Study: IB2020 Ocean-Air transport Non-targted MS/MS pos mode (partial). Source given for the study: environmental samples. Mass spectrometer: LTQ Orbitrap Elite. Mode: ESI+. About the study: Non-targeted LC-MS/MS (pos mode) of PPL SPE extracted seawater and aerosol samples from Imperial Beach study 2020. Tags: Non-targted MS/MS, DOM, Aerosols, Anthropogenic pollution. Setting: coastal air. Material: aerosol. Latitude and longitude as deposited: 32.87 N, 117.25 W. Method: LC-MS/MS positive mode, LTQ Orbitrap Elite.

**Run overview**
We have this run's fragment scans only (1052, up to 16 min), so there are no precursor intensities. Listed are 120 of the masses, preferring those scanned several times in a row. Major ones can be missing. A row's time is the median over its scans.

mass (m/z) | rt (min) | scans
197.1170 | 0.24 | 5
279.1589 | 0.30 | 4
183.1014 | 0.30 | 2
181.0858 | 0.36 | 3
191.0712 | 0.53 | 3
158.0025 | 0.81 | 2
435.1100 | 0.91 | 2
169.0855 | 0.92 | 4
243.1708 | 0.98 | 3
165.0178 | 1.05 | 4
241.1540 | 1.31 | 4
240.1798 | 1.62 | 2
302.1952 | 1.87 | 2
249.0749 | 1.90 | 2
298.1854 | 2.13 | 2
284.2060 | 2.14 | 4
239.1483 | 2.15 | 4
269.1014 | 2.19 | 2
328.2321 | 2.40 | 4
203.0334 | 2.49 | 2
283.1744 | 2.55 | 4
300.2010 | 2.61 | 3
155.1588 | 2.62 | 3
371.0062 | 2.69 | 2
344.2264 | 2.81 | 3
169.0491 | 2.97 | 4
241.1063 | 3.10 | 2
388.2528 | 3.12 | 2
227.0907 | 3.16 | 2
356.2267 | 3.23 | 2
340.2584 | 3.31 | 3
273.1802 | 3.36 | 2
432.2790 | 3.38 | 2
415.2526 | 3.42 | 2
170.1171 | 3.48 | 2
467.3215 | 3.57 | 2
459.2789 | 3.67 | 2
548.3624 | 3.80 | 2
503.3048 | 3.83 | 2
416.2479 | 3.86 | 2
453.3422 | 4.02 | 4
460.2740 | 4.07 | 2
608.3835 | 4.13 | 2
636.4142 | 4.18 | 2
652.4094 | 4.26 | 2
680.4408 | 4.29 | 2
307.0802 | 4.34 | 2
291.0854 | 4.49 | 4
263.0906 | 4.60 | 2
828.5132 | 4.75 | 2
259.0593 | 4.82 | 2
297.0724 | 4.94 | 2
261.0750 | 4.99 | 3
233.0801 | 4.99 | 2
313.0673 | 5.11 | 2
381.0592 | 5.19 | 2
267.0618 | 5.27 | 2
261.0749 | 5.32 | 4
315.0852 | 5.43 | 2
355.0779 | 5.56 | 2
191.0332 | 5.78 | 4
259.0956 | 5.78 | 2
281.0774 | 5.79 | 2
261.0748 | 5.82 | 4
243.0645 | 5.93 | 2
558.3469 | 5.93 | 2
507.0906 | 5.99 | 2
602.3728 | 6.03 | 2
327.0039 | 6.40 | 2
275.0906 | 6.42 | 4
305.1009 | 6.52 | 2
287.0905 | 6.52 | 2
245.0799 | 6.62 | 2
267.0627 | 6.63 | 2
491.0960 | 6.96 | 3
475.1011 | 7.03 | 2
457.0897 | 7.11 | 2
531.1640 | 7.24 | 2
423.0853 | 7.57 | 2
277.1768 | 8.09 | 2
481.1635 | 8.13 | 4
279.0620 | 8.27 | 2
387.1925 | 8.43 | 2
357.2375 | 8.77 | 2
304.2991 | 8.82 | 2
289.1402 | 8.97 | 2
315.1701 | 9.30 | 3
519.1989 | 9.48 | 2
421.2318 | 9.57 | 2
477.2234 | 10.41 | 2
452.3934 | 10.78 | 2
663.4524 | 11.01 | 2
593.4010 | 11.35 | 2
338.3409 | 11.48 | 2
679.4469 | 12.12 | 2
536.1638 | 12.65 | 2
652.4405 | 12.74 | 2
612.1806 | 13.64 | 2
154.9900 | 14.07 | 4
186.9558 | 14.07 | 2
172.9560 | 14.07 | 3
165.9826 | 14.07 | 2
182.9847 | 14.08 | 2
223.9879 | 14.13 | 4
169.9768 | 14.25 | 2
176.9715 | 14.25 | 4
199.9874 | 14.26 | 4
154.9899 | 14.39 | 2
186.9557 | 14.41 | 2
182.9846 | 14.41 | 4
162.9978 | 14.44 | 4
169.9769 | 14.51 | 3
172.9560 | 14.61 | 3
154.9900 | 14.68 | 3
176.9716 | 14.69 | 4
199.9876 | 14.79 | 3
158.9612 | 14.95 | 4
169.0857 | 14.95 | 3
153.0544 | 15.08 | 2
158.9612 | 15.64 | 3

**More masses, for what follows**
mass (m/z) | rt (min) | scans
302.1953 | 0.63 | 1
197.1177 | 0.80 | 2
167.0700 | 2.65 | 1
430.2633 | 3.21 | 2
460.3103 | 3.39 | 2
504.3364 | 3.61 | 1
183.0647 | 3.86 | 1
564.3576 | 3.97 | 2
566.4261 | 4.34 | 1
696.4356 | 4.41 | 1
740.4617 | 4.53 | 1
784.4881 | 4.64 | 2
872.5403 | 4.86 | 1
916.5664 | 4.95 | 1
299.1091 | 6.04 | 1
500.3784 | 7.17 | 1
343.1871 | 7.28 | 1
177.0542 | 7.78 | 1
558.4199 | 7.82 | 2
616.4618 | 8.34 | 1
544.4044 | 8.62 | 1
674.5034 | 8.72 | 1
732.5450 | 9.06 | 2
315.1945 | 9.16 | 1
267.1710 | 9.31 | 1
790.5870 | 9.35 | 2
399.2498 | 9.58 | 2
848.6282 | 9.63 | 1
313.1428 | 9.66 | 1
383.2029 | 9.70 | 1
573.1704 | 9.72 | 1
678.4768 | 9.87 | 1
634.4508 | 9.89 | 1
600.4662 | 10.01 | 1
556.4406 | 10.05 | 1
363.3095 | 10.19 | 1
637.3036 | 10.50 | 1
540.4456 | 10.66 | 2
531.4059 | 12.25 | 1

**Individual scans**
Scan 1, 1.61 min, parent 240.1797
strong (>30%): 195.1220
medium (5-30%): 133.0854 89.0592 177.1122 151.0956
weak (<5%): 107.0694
[M+NH4]+ of C10H22O5, probably 3,6,9,12-Tetraoxatetradecan-1-ol, CCOCCOCCOCCOCCO. Likely class: Organooxygen compounds.
Peak formulas, by exact mass:
  195.1220 = C8H19O5+ (loss of C2H7N)
  177.1122 = C8H17O4+
  151.0956 = C6H15O4+ (loss of C4H11NO)
  107.0694 = C4H11O3+
  89.0592 = C4H9O2+
Ranked candidates for C10H22O5 [M+NH4]+:
  3,6,9,12-Tetraoxatetradecan-1-ol, CCOCCOCCOCCOCCO (72%)
  not listed (28%)

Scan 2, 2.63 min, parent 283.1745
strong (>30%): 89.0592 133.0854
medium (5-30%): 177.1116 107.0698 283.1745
Level 2: Hexaethylene glycol | C12H26O7 | [M+H]+ | C(CO)OCCOCCOCCOCCOCCO No standard was run, so an isomer is possible. Compound class: Organic oxygen compounds > Organooxygen compounds.
Peak formulas, by exact mass:
  283.1745 = precursor
  177.1116 = C8H17O4+
  133.0854 = C6H13O3+
  89.0592 = C4H9O2+

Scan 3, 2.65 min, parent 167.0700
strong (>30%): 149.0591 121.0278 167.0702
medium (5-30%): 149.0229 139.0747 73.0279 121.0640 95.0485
[M+H]+ of C9H10O3, probably 3-hydroxy-1-(4-hydroxyphenyl)propan-1-one, O=C(CCO)c1ccc(O)cc1. Likely class: Organooxygen compounds.
Peak formulas, by exact mass:
  167.0702 = precursor
  149.0591 = C9H9O2+ (loss of H2O)
  139.0747 = C8H11O2+ (loss of CO)
  121.0640 = C8H9O+ (loss of CH2O2)
  121.0278 = C7H5O2+ (loss of C2H6O)
  95.0485 = C6H7O+ (loss of C3H4O2)
  73.0279 = C3H5O2+ (loss of C6H6O)
Ranked candidates for C9H10O3 [M+H]+:
  3-hydroxy-1-(4-hydroxyphenyl)propan-1-one, O=C(CCO)c1ccc(O)cc1 (79%)
  1-(furan-2-yl)-5-hydroxypent-1-en-3-one, O=C(C=Cc1ccco1)CCO (7%)
  not listed (14%)

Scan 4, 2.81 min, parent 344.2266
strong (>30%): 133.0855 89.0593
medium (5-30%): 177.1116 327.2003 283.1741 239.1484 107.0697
[M+NH4]+ of C14H30O8: heptaethylene glycol, OCCOCCOCCOCCOCCOCCOCCO. Likely class: Organooxygen compounds.
Peak formulas, by exact mass:
  327.2003 = C14H31O8+ (loss of NH3)
  283.1741 = C12H27O7+ (loss of C2H7NO)
  239.1484 = C10H23O6+
  177.1116 = C8H17O4+
  133.0855 = C6H13O3+
  107.0697 = C4H11O3+
  89.0593 = C4H9O2+
Ranked candidates for C14H30O8 [M+NH4]+:
  heptaethylene glycol, OCCOCCOCCOCCOCCOCCOCCO (96%)
  not listed (4%)

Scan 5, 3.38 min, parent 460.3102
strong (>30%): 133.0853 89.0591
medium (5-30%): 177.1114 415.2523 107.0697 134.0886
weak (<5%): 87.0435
Tentatively PEG-10EO, CCOCCOCCOCCOCCOCCOCCOCCOCCOCCO (C20H42O10, [M+NH4]+). Likely class: Organooxygen compounds.
Peak formulas, by exact mass:
  415.2523 = C18H39O10+ (loss of C2H7N)
  177.1114 = C8H17O4+
  133.0853 = C6H13O3+
  107.0697 = C4H11O3+
  89.0591 = C4H9O2+
  87.0435 = C4H7O2+
Ranked candidates for C20H42O10 [M+NH4]+:
  PEG-10EO, CCOCCOCCOCCOCCOCCOCCOCCOCCOCCO (55%)
  not listed (45%)

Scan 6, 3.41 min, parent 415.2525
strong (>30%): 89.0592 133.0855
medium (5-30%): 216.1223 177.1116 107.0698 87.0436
Formula C18H38O10, ion [M+H]+. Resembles Nonaethylene glycol (OCCOCCOCCOCCOCCOCCOCCOCCOCCO) but not peak for peak; possibly an isomer. Belongs to Organic oxygen compounds > Organooxygen compounds.
Peak formulas, by exact mass:
  177.1116 = C8H17O4+
  133.0855 = C6H13O3+
  107.0698 = C4H11O3+
  89.0592 = C4H9O2+
  87.0436 = C4H7O2+

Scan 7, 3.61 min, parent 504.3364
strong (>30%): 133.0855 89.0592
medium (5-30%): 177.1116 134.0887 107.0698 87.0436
Tentatively CCOCCOCCOCCOCCOCCOCCOCCOCCOCCOCCO (C22H46O11, [M+NH4]+). Likely class: Organooxygen compounds.
Peak formulas, by exact mass:
  177.1116 = C8H17O4+
  133.0855 = C6H13O3+
  107.0698 = C4H11O3+
  89.0592 = C4H9O2+
  87.0436 = C4H7O2+
Ranked candidates for C22H46O11 [M+NH4]+:
  CCOCCOCCOCCOCCOCCOCCOCCOCCOCCOCCO (64%)
  OCCOCCOCCOCCOCCCCOCCOCCOCCOCCOCCO (3%)
  not listed (33%)

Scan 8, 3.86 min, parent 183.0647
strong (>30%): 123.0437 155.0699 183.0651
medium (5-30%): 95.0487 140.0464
[M+H]+ of C9H10O4, probably Syringaldehyde, COc1cc(C=O)cc(OC)c1O. Likely class: Phenols.
Peak formulas, by exact mass:
  183.0651 = precursor
  155.0699 = C8H11O3+ (loss of CO)
  140.0464 = C7H8O3+•
  123.0437 = C7H7O2+ (loss of C2H4O2)
  95.0487 = C6H7O+ (loss of C3H4O3)
Ranked candidates for C9H10O4 [M+H]+:
  Syringaldehyde, COc1cc(C=O)cc(OC)c1O (71%)
  not listed (29%)

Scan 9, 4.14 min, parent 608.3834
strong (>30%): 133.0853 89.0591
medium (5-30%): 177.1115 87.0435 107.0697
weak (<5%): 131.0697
C26H54O14, [M+NH4]+: HO-PEG13-OH or an isomer (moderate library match). OCCOCCOCCOCCOCCOCCOCCOCCOCCOCCOCCOCCOCCO.
Peak formulas, by exact mass:
  177.1115 = C8H17O4+
  133.0853 = C6H13O3+
  89.0591 = C4H9O2+
  87.0435 = C4H7O2+

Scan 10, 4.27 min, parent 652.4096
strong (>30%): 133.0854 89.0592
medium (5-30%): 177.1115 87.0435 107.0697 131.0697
Level 3: C28H58O15 | [M+NH4]+ | HO-PEG14-OH or isomer | OCCOCCOCCOCCOCCOCCOCCOCCOCCOCCOCCOCCOCCOCCO.
Peak formulas, by exact mass:
  177.1115 = C8H17O4+
  133.0854 = C6H13O3+
  131.0697 = C6H11O3+
  89.0592 = C4H9O2+
  87.0435 = C4H7O2+

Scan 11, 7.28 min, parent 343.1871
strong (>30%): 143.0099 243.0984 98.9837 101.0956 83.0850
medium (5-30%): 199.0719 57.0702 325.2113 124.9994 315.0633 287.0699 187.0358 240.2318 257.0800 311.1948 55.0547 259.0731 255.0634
[M+H]+ of C14H31O7P; a weak lead is bis(2-butoxyethyl) 2-hydroxyethyl phosphate, CCCCOCCOP(=O)(OCCO)OCCOCCCC or something close to it. Likely class: Organic phosphoric acids and derivatives.
Peak formulas, by exact mass:
  243.0984 = C8H20O6P+
  199.0719 = C6H16O5P+
  187.0358 = C4H12O6P+
  143.0099 = C2H8O5P+
  124.9994 = C2H6O4P+
  101.0956 = C6H13O+
  98.9837 = H4O4P+
  83.0850 = C6H11+
  57.0702 = C4H9+
  55.0547 = C4H7+
Ranked candidates for C14H31O7P [M+H]+:
  bis(2-butoxyethyl) 2-hydroxyethyl phosphate, CCCCOCCOP(=O)(OCCO)OCCOCCCC (39%)
  CCCCOCCOCCOP(=O)(O)OCCOCCCC (in silico) (4%)
  not listed (57%)

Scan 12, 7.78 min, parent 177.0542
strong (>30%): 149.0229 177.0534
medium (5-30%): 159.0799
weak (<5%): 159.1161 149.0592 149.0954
Tentatively Monoethyl phthalate, CCOC(=O)c1ccccc1C(=O)O (C10H10O4, [M+H-H2O]+).
Peak formulas, by exact mass:
  177.0534 = precursor
  149.0592 = C9H9O2+ (loss of CO)
  149.0229 = C8H5O3+ (loss of C2H4)
Ranked candidates for C10H10O4 [M+H-H2O]+:
  Monoethyl phthalate, CCOC(=O)c1ccccc1C(=O)O (65%)
  not listed (35%)

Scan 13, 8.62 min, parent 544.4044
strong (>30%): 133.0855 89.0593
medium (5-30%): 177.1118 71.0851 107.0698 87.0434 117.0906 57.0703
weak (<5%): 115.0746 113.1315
Tentatively CCCCCCCCOCCOCCOCCOCCOCCOCCOCCOCCOCCO (C26H54O10, [M+NH4]+). Likely class: Organooxygen compounds.
Peak formulas, by exact mass:
  177.1118 = C8H17O4+
  133.0855 = C6H13O3+
  117.0906 = C6H13O2+
  115.0746 = C6H11O2+
  113.1315 = C8H17+
  107.0698 = C4H11O3+
  89.0593 = C4H9O2+
  87.0434 = C4H7O2+
  71.0851 = C5H11+
  57.0703 = C4H9+
Ranked candidates for C26H54O10 [M+NH4]+:
  CCCCCCCCOCCOCCOCCOCCOCCOCCOCCOCCOCCO (56%)
  CCCCC(CC)COCCOCCOCCOCCOCCOCCOCCOCCOCCO (7%)
  not listed (37%)

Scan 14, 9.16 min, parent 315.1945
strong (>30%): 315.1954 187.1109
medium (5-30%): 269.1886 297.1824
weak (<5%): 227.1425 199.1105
[M+H]+ of C20H26O3. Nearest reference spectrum 1,4a-dimethyl-9-oxo-7-propan-2-yl-3,4,10,10a-tetrahydro-2H-phenanthrene-1-carboxylic acid, O=C(O)C1(C)CCCC2(C)c3ccc(C(C)C)cc3C(=O)CC12; the fit is partial, so an isomer is as likely.
Peak formulas, by exact mass:
  315.1954 = precursor
  269.1886 = C19H25O+ (loss of CH2O2)
  227.1425 = C16H19O+ (loss of C4H8O2)
  199.1105 = C14H15O+
  187.1109 = C13H15O+

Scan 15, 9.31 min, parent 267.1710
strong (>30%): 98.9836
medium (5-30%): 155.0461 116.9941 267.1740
[M+H]+ of C12H27O4P, probably Tributyl phosphate, CCCCOP(=O)(OCCCC)OCCCC. Likely class: Organic phosphoric acids and derivatives.
Peak formulas, by exact mass:
  267.1740 = precursor
  155.0461 = C4H12O4P+
  98.9836 = H4O4P+
Ranked candidates for C12H27O4P [M+H]+:
  Tributyl phosphate, CCCCOP(=O)(OCCCC)OCCCC (82%)
  not listed (18%)

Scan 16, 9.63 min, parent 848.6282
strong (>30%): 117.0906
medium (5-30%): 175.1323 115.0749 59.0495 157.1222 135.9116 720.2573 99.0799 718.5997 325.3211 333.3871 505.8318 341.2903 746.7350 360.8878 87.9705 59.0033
[M+NH4]+ of C42H86O15, probably CC(O)COC(C)COC(C)COC(C)COC(C)COC(C)COC(C)COC(C)COC(C)COC(C)COC(C)COC(C)COC(C)COC(C)CO. Likely class: Organooxygen compounds.
Peak formulas, by exact mass:
  175.1323 = C9H19O3+
  157.1222 = C9H17O2+
  117.0906 = C6H13O2+
  115.0749 = C6H11O2+
  99.0799 = C6H11O+
  59.0495 = C3H7O+
Ranked candidates for C42H86O15 [M+NH4]+:
  CC(O)COC(C)COC(C)COC(C)COC(C)COC(C)COC(C)COC(C)COC(C)COC(C)COC(C)COC(C)COC(C)COC(C)CO (73%)
  not listed (27%)

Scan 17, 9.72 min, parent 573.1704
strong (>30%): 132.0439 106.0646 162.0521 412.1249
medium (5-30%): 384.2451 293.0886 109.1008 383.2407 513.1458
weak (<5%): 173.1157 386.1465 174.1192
Tentatively O=C(Nc1ccc(Cc2ccc(NC(=O)Nc3ccccc3C(F)(F)F)cc2)cc1)Nc1ccccc1C(F)(F)F (C29H22F6N4O2, [M+H]+). Likely class: Benzene and substituted derivatives.
Peak formulas, by exact mass:
  412.1249 = C22H17F3N3O2+
  293.0886 = C15H12F3N2O+
  162.0521 = C7H7F3N+
  132.0439 = C8H6NO+
  109.1008 = C8H13+
  106.0646 = C7H8N+
Ranked candidates for C29H22F6N4O2 [M+H]+:
  O=C(Nc1ccc(Cc2ccc(NC(=O)Nc3ccccc3C(F)(F)F)cc2)cc1)Nc1ccccc1C(F)(F)F (53%)
  O=C(Nc1ccc(Cc2ccc(NC(=O)Nc3cccc(C(F)(F)F)c3)cc2)cc1)Nc1cccc(C(F)(F)F)c1 (11%)
  not listed (36%)

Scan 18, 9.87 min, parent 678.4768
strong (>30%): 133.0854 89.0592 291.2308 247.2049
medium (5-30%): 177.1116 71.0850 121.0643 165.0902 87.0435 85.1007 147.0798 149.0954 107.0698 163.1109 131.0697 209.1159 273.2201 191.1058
[M+NH4]+ of C35H64O11; a weak lead is CCCCCCCCCc1ccc(OCCOCCOCCOCCOCCOCCOCCOCCOCCOCCO)cc1 or something close to it.
Peak formulas, by exact mass:
  291.2308 = C19H31O2+
  273.2201 = C19H29O+
  247.2049 = C17H27O+
  209.1159 = C12H17O3+
  191.1058 = C12H15O2+
  177.1116 = C8H17O4+
  165.0902 = C10H13O2+
  163.1109 = C11H15O+
  149.0954 = C10H13O+
  147.0798 = C10H11O+
  133.0854 = C6H13O3+
  131.0697 = C6H11O3+
  121.0643 = C8H9O+
  107.0698 = C4H11O3+
  89.0592 = C4H9O2+
  87.0435 = C4H7O2+
  85.1007 = C6H13+
  71.0850 = C5H11+
Ranked candidates for C35H64O11 [M+NH4]+:
  CCCCCCCCCc1ccc(OCCOCCOCCOCCOCCOCCOCCOCCOCCOCCO)cc1 (17%)
  CCCCCCC(C)(C)c1ccc(OCCOCCOCCOCCOCCOCCOCCOCCOCCOCCO)cc1 (14%)
  CC(C)CC(C)CC(C)c1ccc(OCCOCCOCCOCCOCCOCCOCCOCCOCCOCCO)cc1 (6%)
  not listed (63%)

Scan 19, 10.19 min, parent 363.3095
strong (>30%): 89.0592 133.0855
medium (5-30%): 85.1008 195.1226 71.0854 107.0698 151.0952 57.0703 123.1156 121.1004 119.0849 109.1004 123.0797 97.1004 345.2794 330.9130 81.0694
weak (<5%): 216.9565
Formula C20H42O5, ion [M+H]+. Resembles 3,6,9,12-Tetraoxatetracosan-1-ol (C(C)CCCCCCCCCCOCCOCCOCCOCCO) but not peak for peak; possibly an isomer. The spectrum does not place double bonds or branches.
Peak formulas, by exact mass:
  195.1226 = C8H19O5+
  151.0952 = C6H15O4+
  107.0698 = C4H11O3+
  97.1004 = C7H13+
  85.1008 = C6H13+
  71.0854 = C5H11+
  57.0703 = C4H9+

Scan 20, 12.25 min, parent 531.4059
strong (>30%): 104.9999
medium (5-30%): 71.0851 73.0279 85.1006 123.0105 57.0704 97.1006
[M+H]+ of C30H58O5S; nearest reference CCCCCCCCCCCCOC(=O)CCSCCC(=O)OCCCCCCC(O)CCCCC, or a close isomer. Chain, branch and double-bond positions are not determined.
Peak formulas, by exact mass:
  123.0105 = C3H7O3S+
  104.9999 = C3H5O2S+
  97.1006 = C7H13+
  85.1006 = C6H13+
  73.0279 = C3H5O2+
  71.0851 = C5H11+

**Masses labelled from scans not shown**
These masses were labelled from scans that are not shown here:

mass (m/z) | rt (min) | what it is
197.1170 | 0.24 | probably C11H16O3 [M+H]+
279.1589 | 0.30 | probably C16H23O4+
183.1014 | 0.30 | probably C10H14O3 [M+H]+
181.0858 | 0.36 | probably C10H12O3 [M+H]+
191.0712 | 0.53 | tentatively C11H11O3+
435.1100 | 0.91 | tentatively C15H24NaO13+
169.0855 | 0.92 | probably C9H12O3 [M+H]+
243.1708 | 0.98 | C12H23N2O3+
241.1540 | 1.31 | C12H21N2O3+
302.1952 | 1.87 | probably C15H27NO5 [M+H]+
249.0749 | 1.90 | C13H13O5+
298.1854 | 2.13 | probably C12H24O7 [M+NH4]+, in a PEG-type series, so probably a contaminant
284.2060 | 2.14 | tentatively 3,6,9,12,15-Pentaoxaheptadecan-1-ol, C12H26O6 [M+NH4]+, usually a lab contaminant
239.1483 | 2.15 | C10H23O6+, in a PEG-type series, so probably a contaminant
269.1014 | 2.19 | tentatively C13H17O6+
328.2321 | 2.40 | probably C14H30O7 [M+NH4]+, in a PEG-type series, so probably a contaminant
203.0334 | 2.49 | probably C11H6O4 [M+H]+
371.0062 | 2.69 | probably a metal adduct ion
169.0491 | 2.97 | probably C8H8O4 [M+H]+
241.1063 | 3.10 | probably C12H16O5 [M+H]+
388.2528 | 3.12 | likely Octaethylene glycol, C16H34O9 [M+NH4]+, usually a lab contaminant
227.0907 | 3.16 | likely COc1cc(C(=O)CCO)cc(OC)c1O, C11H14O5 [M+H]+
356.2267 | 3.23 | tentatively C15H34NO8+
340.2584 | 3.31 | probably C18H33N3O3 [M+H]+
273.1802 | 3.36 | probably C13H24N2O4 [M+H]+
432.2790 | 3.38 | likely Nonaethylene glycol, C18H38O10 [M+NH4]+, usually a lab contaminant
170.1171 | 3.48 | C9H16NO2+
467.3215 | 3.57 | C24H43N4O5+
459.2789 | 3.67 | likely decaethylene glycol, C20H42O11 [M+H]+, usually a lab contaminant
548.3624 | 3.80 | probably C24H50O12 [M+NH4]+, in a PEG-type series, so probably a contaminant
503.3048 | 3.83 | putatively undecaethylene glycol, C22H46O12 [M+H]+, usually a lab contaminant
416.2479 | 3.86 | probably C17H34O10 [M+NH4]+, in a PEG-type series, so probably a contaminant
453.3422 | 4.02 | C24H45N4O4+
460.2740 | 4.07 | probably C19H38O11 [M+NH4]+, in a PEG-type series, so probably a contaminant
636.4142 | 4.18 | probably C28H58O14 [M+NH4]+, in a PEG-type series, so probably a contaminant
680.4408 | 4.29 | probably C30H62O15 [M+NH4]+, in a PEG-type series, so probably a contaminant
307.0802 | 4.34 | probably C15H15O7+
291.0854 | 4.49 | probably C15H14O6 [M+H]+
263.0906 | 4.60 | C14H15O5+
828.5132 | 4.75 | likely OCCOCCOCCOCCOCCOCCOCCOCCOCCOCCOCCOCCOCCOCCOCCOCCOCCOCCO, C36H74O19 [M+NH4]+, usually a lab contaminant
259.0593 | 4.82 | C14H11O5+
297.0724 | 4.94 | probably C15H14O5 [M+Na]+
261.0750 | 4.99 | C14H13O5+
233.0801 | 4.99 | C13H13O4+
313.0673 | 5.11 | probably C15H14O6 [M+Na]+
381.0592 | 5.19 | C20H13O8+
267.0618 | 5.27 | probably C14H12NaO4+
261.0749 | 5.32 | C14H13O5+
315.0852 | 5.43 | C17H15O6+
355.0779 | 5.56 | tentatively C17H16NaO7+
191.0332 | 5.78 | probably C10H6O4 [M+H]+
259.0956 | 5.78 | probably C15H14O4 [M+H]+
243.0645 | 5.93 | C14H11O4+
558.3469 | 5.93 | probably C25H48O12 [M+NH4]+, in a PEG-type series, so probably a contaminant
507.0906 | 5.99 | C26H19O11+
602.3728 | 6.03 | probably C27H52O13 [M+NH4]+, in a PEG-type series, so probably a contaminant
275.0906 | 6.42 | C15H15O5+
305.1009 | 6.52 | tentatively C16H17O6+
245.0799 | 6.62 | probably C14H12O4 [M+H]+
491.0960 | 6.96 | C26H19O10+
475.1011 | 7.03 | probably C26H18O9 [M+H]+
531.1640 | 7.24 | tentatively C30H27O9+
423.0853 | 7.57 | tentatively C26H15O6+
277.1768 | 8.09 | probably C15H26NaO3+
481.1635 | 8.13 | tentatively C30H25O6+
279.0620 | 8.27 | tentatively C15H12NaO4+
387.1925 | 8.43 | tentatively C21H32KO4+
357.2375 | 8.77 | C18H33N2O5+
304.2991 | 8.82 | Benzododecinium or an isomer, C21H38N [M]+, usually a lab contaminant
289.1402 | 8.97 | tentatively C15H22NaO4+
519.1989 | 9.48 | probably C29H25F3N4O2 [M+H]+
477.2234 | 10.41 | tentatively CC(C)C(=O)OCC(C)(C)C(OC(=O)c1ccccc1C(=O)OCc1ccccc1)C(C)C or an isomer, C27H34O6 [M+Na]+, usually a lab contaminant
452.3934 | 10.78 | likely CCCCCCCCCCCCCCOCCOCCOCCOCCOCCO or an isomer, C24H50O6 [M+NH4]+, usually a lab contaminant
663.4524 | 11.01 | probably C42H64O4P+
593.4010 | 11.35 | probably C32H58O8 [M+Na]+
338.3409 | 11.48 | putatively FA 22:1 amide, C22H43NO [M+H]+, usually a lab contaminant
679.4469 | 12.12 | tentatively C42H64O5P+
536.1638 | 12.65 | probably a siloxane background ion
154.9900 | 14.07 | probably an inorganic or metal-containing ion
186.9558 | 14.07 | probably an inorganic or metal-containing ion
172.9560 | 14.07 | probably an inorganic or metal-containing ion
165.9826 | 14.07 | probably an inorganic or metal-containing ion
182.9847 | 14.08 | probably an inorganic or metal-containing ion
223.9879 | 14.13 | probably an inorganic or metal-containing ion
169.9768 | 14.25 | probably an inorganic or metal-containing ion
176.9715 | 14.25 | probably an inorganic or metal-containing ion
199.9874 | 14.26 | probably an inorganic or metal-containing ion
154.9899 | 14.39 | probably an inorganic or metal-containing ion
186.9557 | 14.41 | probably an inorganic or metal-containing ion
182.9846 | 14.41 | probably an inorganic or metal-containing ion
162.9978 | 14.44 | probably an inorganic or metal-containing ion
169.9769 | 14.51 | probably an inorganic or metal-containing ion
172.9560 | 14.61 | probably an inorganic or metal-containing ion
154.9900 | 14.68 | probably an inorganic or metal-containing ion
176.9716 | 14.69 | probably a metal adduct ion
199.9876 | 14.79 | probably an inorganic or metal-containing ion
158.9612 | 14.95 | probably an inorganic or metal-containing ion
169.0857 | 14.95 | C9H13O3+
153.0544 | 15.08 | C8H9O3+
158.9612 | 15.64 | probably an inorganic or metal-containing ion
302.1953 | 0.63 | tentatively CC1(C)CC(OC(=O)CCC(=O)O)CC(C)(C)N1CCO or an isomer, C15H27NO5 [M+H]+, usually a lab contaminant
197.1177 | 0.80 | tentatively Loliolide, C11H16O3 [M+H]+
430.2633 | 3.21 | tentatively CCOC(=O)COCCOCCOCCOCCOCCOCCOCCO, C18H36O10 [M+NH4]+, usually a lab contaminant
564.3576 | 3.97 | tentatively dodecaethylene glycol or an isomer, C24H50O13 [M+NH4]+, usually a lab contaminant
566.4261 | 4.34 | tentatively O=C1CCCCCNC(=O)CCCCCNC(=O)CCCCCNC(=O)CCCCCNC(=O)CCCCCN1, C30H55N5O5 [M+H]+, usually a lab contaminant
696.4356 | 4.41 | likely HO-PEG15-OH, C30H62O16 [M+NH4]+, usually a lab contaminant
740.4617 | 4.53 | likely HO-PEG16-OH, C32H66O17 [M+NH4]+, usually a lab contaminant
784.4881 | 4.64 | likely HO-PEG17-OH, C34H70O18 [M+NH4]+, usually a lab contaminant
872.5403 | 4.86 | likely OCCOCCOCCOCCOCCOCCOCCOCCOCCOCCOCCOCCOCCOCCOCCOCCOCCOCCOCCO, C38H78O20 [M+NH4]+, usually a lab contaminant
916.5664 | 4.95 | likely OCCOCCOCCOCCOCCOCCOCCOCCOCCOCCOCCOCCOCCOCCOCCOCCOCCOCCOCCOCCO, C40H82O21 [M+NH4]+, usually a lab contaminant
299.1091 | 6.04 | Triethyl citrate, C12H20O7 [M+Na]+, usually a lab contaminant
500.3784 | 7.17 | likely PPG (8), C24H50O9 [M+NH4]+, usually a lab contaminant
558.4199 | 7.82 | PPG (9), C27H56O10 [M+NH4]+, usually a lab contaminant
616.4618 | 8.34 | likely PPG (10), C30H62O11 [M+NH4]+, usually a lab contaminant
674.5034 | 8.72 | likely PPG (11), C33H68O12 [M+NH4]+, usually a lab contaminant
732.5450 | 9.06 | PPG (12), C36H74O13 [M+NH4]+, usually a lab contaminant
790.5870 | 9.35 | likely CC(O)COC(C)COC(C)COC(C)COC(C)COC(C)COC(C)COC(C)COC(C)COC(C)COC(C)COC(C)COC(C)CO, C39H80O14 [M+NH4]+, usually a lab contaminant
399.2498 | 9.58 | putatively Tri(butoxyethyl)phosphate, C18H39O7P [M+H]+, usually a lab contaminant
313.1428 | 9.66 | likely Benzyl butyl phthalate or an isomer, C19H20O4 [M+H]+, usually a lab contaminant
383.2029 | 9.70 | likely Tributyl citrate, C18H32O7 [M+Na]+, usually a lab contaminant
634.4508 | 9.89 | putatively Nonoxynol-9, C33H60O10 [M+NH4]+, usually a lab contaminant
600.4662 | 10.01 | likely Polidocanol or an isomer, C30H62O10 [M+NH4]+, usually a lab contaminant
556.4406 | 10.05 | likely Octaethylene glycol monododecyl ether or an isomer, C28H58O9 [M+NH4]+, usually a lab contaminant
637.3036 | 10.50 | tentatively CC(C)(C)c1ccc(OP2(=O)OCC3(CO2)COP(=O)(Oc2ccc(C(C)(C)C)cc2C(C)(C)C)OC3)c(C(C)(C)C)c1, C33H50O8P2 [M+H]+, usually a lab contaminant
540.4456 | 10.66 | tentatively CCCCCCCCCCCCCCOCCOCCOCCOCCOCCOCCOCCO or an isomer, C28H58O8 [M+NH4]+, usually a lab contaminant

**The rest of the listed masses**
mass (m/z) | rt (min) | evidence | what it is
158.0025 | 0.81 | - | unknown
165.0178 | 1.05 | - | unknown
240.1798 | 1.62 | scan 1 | likely 3,6,9,12-Tetraoxatetradecan-1-ol, C10H22O5 [M+NH4]+, usually a lab contaminant
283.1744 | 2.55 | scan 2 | putatively Hexaethylene glycol, C12H26O7 [M+H]+, usually a lab contaminant
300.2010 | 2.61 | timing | probably [M+NH4]+ of the molecule that gives 283.1744 (putatively Hexaethylene glycol), usually a lab contaminant
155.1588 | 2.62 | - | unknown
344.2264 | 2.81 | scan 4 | heptaethylene glycol, C14H30O8 [M+NH4]+, usually a lab contaminant
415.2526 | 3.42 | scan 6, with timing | probably [M+H]+ of the molecule that gives 432.2790 (likely Nonaethylene glycol), usually a lab contaminant
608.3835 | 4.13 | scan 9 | tentatively HO-PEG13-OH or an isomer, C26H54O14 [M+NH4]+, usually a lab contaminant
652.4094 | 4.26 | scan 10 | tentatively HO-PEG14-OH or an isomer, C28H58O15 [M+NH4]+, usually a lab contaminant
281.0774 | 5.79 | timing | probably [M+Na]+ of the molecule that gives 259.0956 (C15H14O4)
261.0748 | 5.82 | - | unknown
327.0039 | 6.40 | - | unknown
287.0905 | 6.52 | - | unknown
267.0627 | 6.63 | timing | probably [M+Na]+ of the molecule that gives 245.0799 (C14H12O4)
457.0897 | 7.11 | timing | probably [M+H-H2O]+ of the molecule that gives 475.1011 (C26H18O9)
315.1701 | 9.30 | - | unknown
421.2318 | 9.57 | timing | probably [M+Na]+ of the molecule that gives 399.2498 (putatively Tri(butoxyethyl)phosphate), usually a lab contaminant
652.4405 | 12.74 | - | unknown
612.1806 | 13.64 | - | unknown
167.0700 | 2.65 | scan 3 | likely 3-hydroxy-1-(4-hydroxyphenyl)propan-1-one, C9H10O3 [M+H]+
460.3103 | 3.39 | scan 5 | tentatively PEG-10EO, C20H42O10 [M+NH4]+, usually a lab contaminant
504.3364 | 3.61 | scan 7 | tentatively CCOCCOCCOCCOCCOCCOCCOCCOCCOCCOCCO, C22H46O11 [M+NH4]+, usually a lab contaminant
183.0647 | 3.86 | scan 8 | likely Syringaldehyde, C9H10O4 [M+H]+
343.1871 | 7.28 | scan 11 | tentatively bis(2-butoxyethyl) 2-hydroxyethyl phosphate or an isomer, C14H31O7P [M+H]+, usually a lab contaminant
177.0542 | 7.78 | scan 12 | tentatively Monoethyl phthalate, C10H10O4 [M+H-H2O]+, usually a lab contaminant
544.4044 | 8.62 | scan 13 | tentatively CCCCCCCCOCCOCCOCCOCCOCCOCCOCCOCCOCCO, C26H54O10 [M+NH4]+, usually a lab contaminant
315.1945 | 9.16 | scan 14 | tentatively 1,4a-dimethyl-9-oxo-7-propan-2-yl-3,4,10,10a-tetrahydro-2H-phenanthrene-1-carboxylic acid or an isomer, C20H26O3 [M+H]+
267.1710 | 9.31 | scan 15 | likely Tributyl phosphate, C12H27O4P [M+H]+, usually a lab contaminant
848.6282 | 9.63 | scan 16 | likely CC(O)COC(C)COC(C)COC(C)COC(C)COC(C)COC(C)COC(C)COC(C)COC(C)COC(C)COC(C)COC(C)COC(C)CO, C42H86O15 [M+NH4]+, usually a lab contaminant
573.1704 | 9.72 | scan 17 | tentatively O=C(Nc1ccc(Cc2ccc(NC(=O)Nc3ccccc3C(F)(F)F)cc2)cc1)Nc1ccccc1C(F)(F)F, C29H22F6N4O2 [M+H]+
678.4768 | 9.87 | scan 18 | tentatively CCCCCCCCCc1ccc(OCCOCCOCCOCCOCCOCCOCCOCCOCCOCCO)cc1 or an isomer, C35H64O11 [M+NH4]+, usually a lab contaminant
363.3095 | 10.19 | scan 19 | tentatively 3,6,9,12-Tetraoxatetracosan-1-ol or an isomer, C20H42O5 [M+H]+, usually a lab contaminant
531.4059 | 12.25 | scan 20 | tentatively CCCCCCCCCCCCOC(=O)CCSCCC(=O)OCCCCCCC(O)CCCCC or an isomer, C30H58O5S [M+H]+, usually a lab contaminant

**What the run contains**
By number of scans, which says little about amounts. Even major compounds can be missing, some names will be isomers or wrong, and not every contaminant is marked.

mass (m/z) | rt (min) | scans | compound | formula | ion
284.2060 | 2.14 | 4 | tentatively 3,6,9,12,15-Pentaoxaheptadecan-1-ol, usually a lab contaminant | C12H26O6 | [M+NH4]+
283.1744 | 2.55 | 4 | putatively Hexaethylene glycol, usually a lab contaminant | C12H26O7 | [M+H]+
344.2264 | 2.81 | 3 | heptaethylene glycol, usually a lab contaminant | C14H30O8 | [M+NH4]+
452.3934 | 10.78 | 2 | likely CCCCCCCCCCCCCCOCCOCCOCCOCCOCCO or an isomer, usually a lab contaminant | C24H50O6 | [M+NH4]+
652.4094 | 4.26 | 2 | tentatively HO-PEG14-OH or an isomer, usually a lab contaminant | C28H58O15 | [M+NH4]+
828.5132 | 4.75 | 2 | likely OCCOCCOCCOCCOCCOCCOCCOCCOCCOCCOCCOCCOCCOCCOCCOCCOCCOCCO, usually a lab contaminant | C36H74O19 | [M+NH4]+
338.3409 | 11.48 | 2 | putatively FA 22:1 amide, usually a lab contaminant | C22H43NO | [M+H]+
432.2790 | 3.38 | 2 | likely Nonaethylene glycol, usually a lab contaminant | C18H38O10 | [M+NH4]+
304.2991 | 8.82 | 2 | Benzododecinium or an isomer, usually a lab contaminant | C21H38N | [M]+
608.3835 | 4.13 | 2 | tentatively HO-PEG13-OH or an isomer, usually a lab contaminant | C26H54O14 | [M+NH4]+
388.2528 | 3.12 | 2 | likely Octaethylene glycol, usually a lab contaminant | C16H34O9 | [M+NH4]+
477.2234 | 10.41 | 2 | tentatively CC(C)C(=O)OCC(C)(C)C(OC(=O)c1ccccc1C(=O)OCc1ccccc1)C(C)C or an isomer, usually a lab contaminant | C27H34O6 | [M+Na]+
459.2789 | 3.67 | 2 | likely decaethylene glycol, usually a lab contaminant | C20H42O11 | [M+H]+
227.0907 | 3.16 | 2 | likely COc1cc(C(=O)CCO)cc(OC)c1O | C11H14O5 | [M+H]+
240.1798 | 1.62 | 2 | likely 3,6,9,12-Tetraoxatetradecan-1-ol, usually a lab contaminant | C10H22O5 | [M+NH4]+
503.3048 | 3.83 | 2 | putatively undecaethylene glycol, usually a lab contaminant | C22H46O12 | [M+H]+
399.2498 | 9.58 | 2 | putatively Tri(butoxyethyl)phosphate, usually a lab contaminant | C18H39O7P | [M+H]+
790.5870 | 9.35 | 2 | likely CC(O)COC(C)COC(C)COC(C)COC(C)COC(C)COC(C)COC(C)COC(C)COC(C)COC(C)COC(C)COC(C)CO, usually a lab contaminant | C39H80O14 | [M+NH4]+
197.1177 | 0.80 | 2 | tentatively Loliolide | C11H16O3 | [M+H]+
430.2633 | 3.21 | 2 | tentatively CCOC(=O)COCCOCCOCCOCCOCCOCCOCCO, usually a lab contaminant | C18H36O10 | [M+NH4]+
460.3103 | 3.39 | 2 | tentatively PEG-10EO, usually a lab contaminant | C20H42O10 | [M+NH4]+
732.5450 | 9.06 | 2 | PPG (12), usually a lab contaminant | C36H74O13 | [M+NH4]+
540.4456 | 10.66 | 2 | tentatively CCCCCCCCCCCCCCOCCOCCOCCOCCOCCOCCOCCO or an isomer, usually a lab contaminant | C28H58O8 | [M+NH4]+
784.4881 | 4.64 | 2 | likely HO-PEG17-OH, usually a lab contaminant | C34H70O18 | [M+NH4]+
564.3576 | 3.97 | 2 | tentatively dodecaethylene glycol or an isomer, usually a lab contaminant | C24H50O13 | [M+NH4]+
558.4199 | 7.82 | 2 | PPG (9), usually a lab contaminant | C27H56O10 | [M+NH4]+
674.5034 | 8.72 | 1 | likely PPG (11), usually a lab contaminant | C33H68O12 | [M+NH4]+
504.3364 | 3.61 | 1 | tentatively CCOCCOCCOCCOCCOCCOCCOCCOCCOCCOCCO, usually a lab contaminant | C22H46O11 | [M+NH4]+
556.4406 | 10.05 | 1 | likely Octaethylene glycol monododecyl ether or an isomer, usually a lab contaminant | C28H58O9 | [M+NH4]+
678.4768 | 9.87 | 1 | tentatively CCCCCCCCCc1ccc(OCCOCCOCCOCCOCCOCCOCCOCCOCCOCCO)cc1 or an isomer, usually a lab contaminant | C35H64O11 | [M+NH4]+
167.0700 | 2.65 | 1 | likely 3-hydroxy-1-(4-hydroxyphenyl)propan-1-one | C9H10O3 | [M+H]+
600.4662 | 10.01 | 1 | likely Polidocanol or an isomer, usually a lab contaminant | C30H62O10 | [M+NH4]+
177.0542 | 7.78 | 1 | tentatively Monoethyl phthalate, usually a lab contaminant | C10H10O4 | [M+H-H2O]+
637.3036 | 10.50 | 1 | tentatively CC(C)(C)c1ccc(OP2(=O)OCC3(CO2)COP(=O)(Oc2ccc(C(C)(C)C)cc2C(C)(C)C)OC3)c(C(C)(C)C)c1, usually a lab contaminant | C33H50O8P2 | [M+H]+
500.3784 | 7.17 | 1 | likely PPG (8), usually a lab contaminant | C24H50O9 | [M+NH4]+
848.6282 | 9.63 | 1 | likely CC(O)COC(C)COC(C)COC(C)COC(C)COC(C)COC(C)COC(C)COC(C)COC(C)COC(C)COC(C)COC(C)COC(C)CO, usually a lab contaminant | C42H86O15 | [M+NH4]+
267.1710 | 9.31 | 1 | likely Tributyl phosphate, usually a lab contaminant | C12H27O4P | [M+H]+
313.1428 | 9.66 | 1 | likely Benzyl butyl phthalate or an isomer, usually a lab contaminant | C19H20O4 | [M+H]+
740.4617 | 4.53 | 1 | likely HO-PEG16-OH, usually a lab contaminant | C32H66O17 | [M+NH4]+
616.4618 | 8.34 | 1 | likely PPG (10), usually a lab contaminant | C30H62O11 | [M+NH4]+
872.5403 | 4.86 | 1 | likely OCCOCCOCCOCCOCCOCCOCCOCCOCCOCCOCCOCCOCCOCCOCCOCCOCCOCCOCCO, usually a lab contaminant | C38H78O20 | [M+NH4]+
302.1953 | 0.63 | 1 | tentatively CC1(C)CC(OC(=O)CCC(=O)O)CC(C)(C)N1CCO or an isomer, usually a lab contaminant | C15H27NO5 | [M+H]+
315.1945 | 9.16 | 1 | tentatively 1,4a-dimethyl-9-oxo-7-propan-2-yl-3,4,10,10a-tetrahydro-2H-phenanthrene-1-carboxylic acid or an isomer | C20H26O3 | [M+H]+
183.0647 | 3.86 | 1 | likely Syringaldehyde | C9H10O4 | [M+H]+
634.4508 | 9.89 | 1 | putatively Nonoxynol-9, usually a lab contaminant | C33H60O10 | [M+NH4]+
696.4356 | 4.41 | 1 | likely HO-PEG15-OH, usually a lab contaminant | C30H62O16 | [M+NH4]+
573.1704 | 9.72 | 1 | tentatively O=C(Nc1ccc(Cc2ccc(NC(=O)Nc3ccccc3C(F)(F)F)cc2)cc1)Nc1ccccc1C(F)(F)F | C29H22F6N4O2 | [M+H]+
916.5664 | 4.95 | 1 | likely OCCOCCOCCOCCOCCOCCOCCOCCOCCOCCOCCOCCOCCOCCOCCOCCOCCOCCOCCOCCO, usually a lab contaminant | C40H82O21 | [M+NH4]+
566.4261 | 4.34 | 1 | tentatively O=C1CCCCCNC(=O)CCCCCNC(=O)CCCCCNC(=O)CCCCCNC(=O)CCCCCN1, usually a lab contaminant | C30H55N5O5 | [M+H]+
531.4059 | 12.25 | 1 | tentatively CCCCCCCCCCCCOC(=O)CCSCCC(=O)OCCCCCCC(O)CCCCC or an isomer, usually a lab contaminant | C30H58O5S | [M+H]+
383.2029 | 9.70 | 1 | likely Tributyl citrate, usually a lab contaminant | C18H32O7 | [M+Na]+
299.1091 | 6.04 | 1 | Triethyl citrate, usually a lab contaminant | C12H20O7 | [M+Na]+
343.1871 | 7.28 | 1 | tentatively bis(2-butoxyethyl) 2-hydroxyethyl phosphate or an isomer, usually a lab contaminant | C14H31O7P | [M+H]+
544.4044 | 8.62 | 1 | tentatively CCCCCCCCOCCOCCOCCOCCOCCOCCOCCOCCOCCO, usually a lab contaminant | C26H54O10 | [M+NH4]+
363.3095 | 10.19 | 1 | tentatively 3,6,9,12-Tetraoxatetracosan-1-ol or an isomer, usually a lab contaminant | C20H42O5 | [M+H]+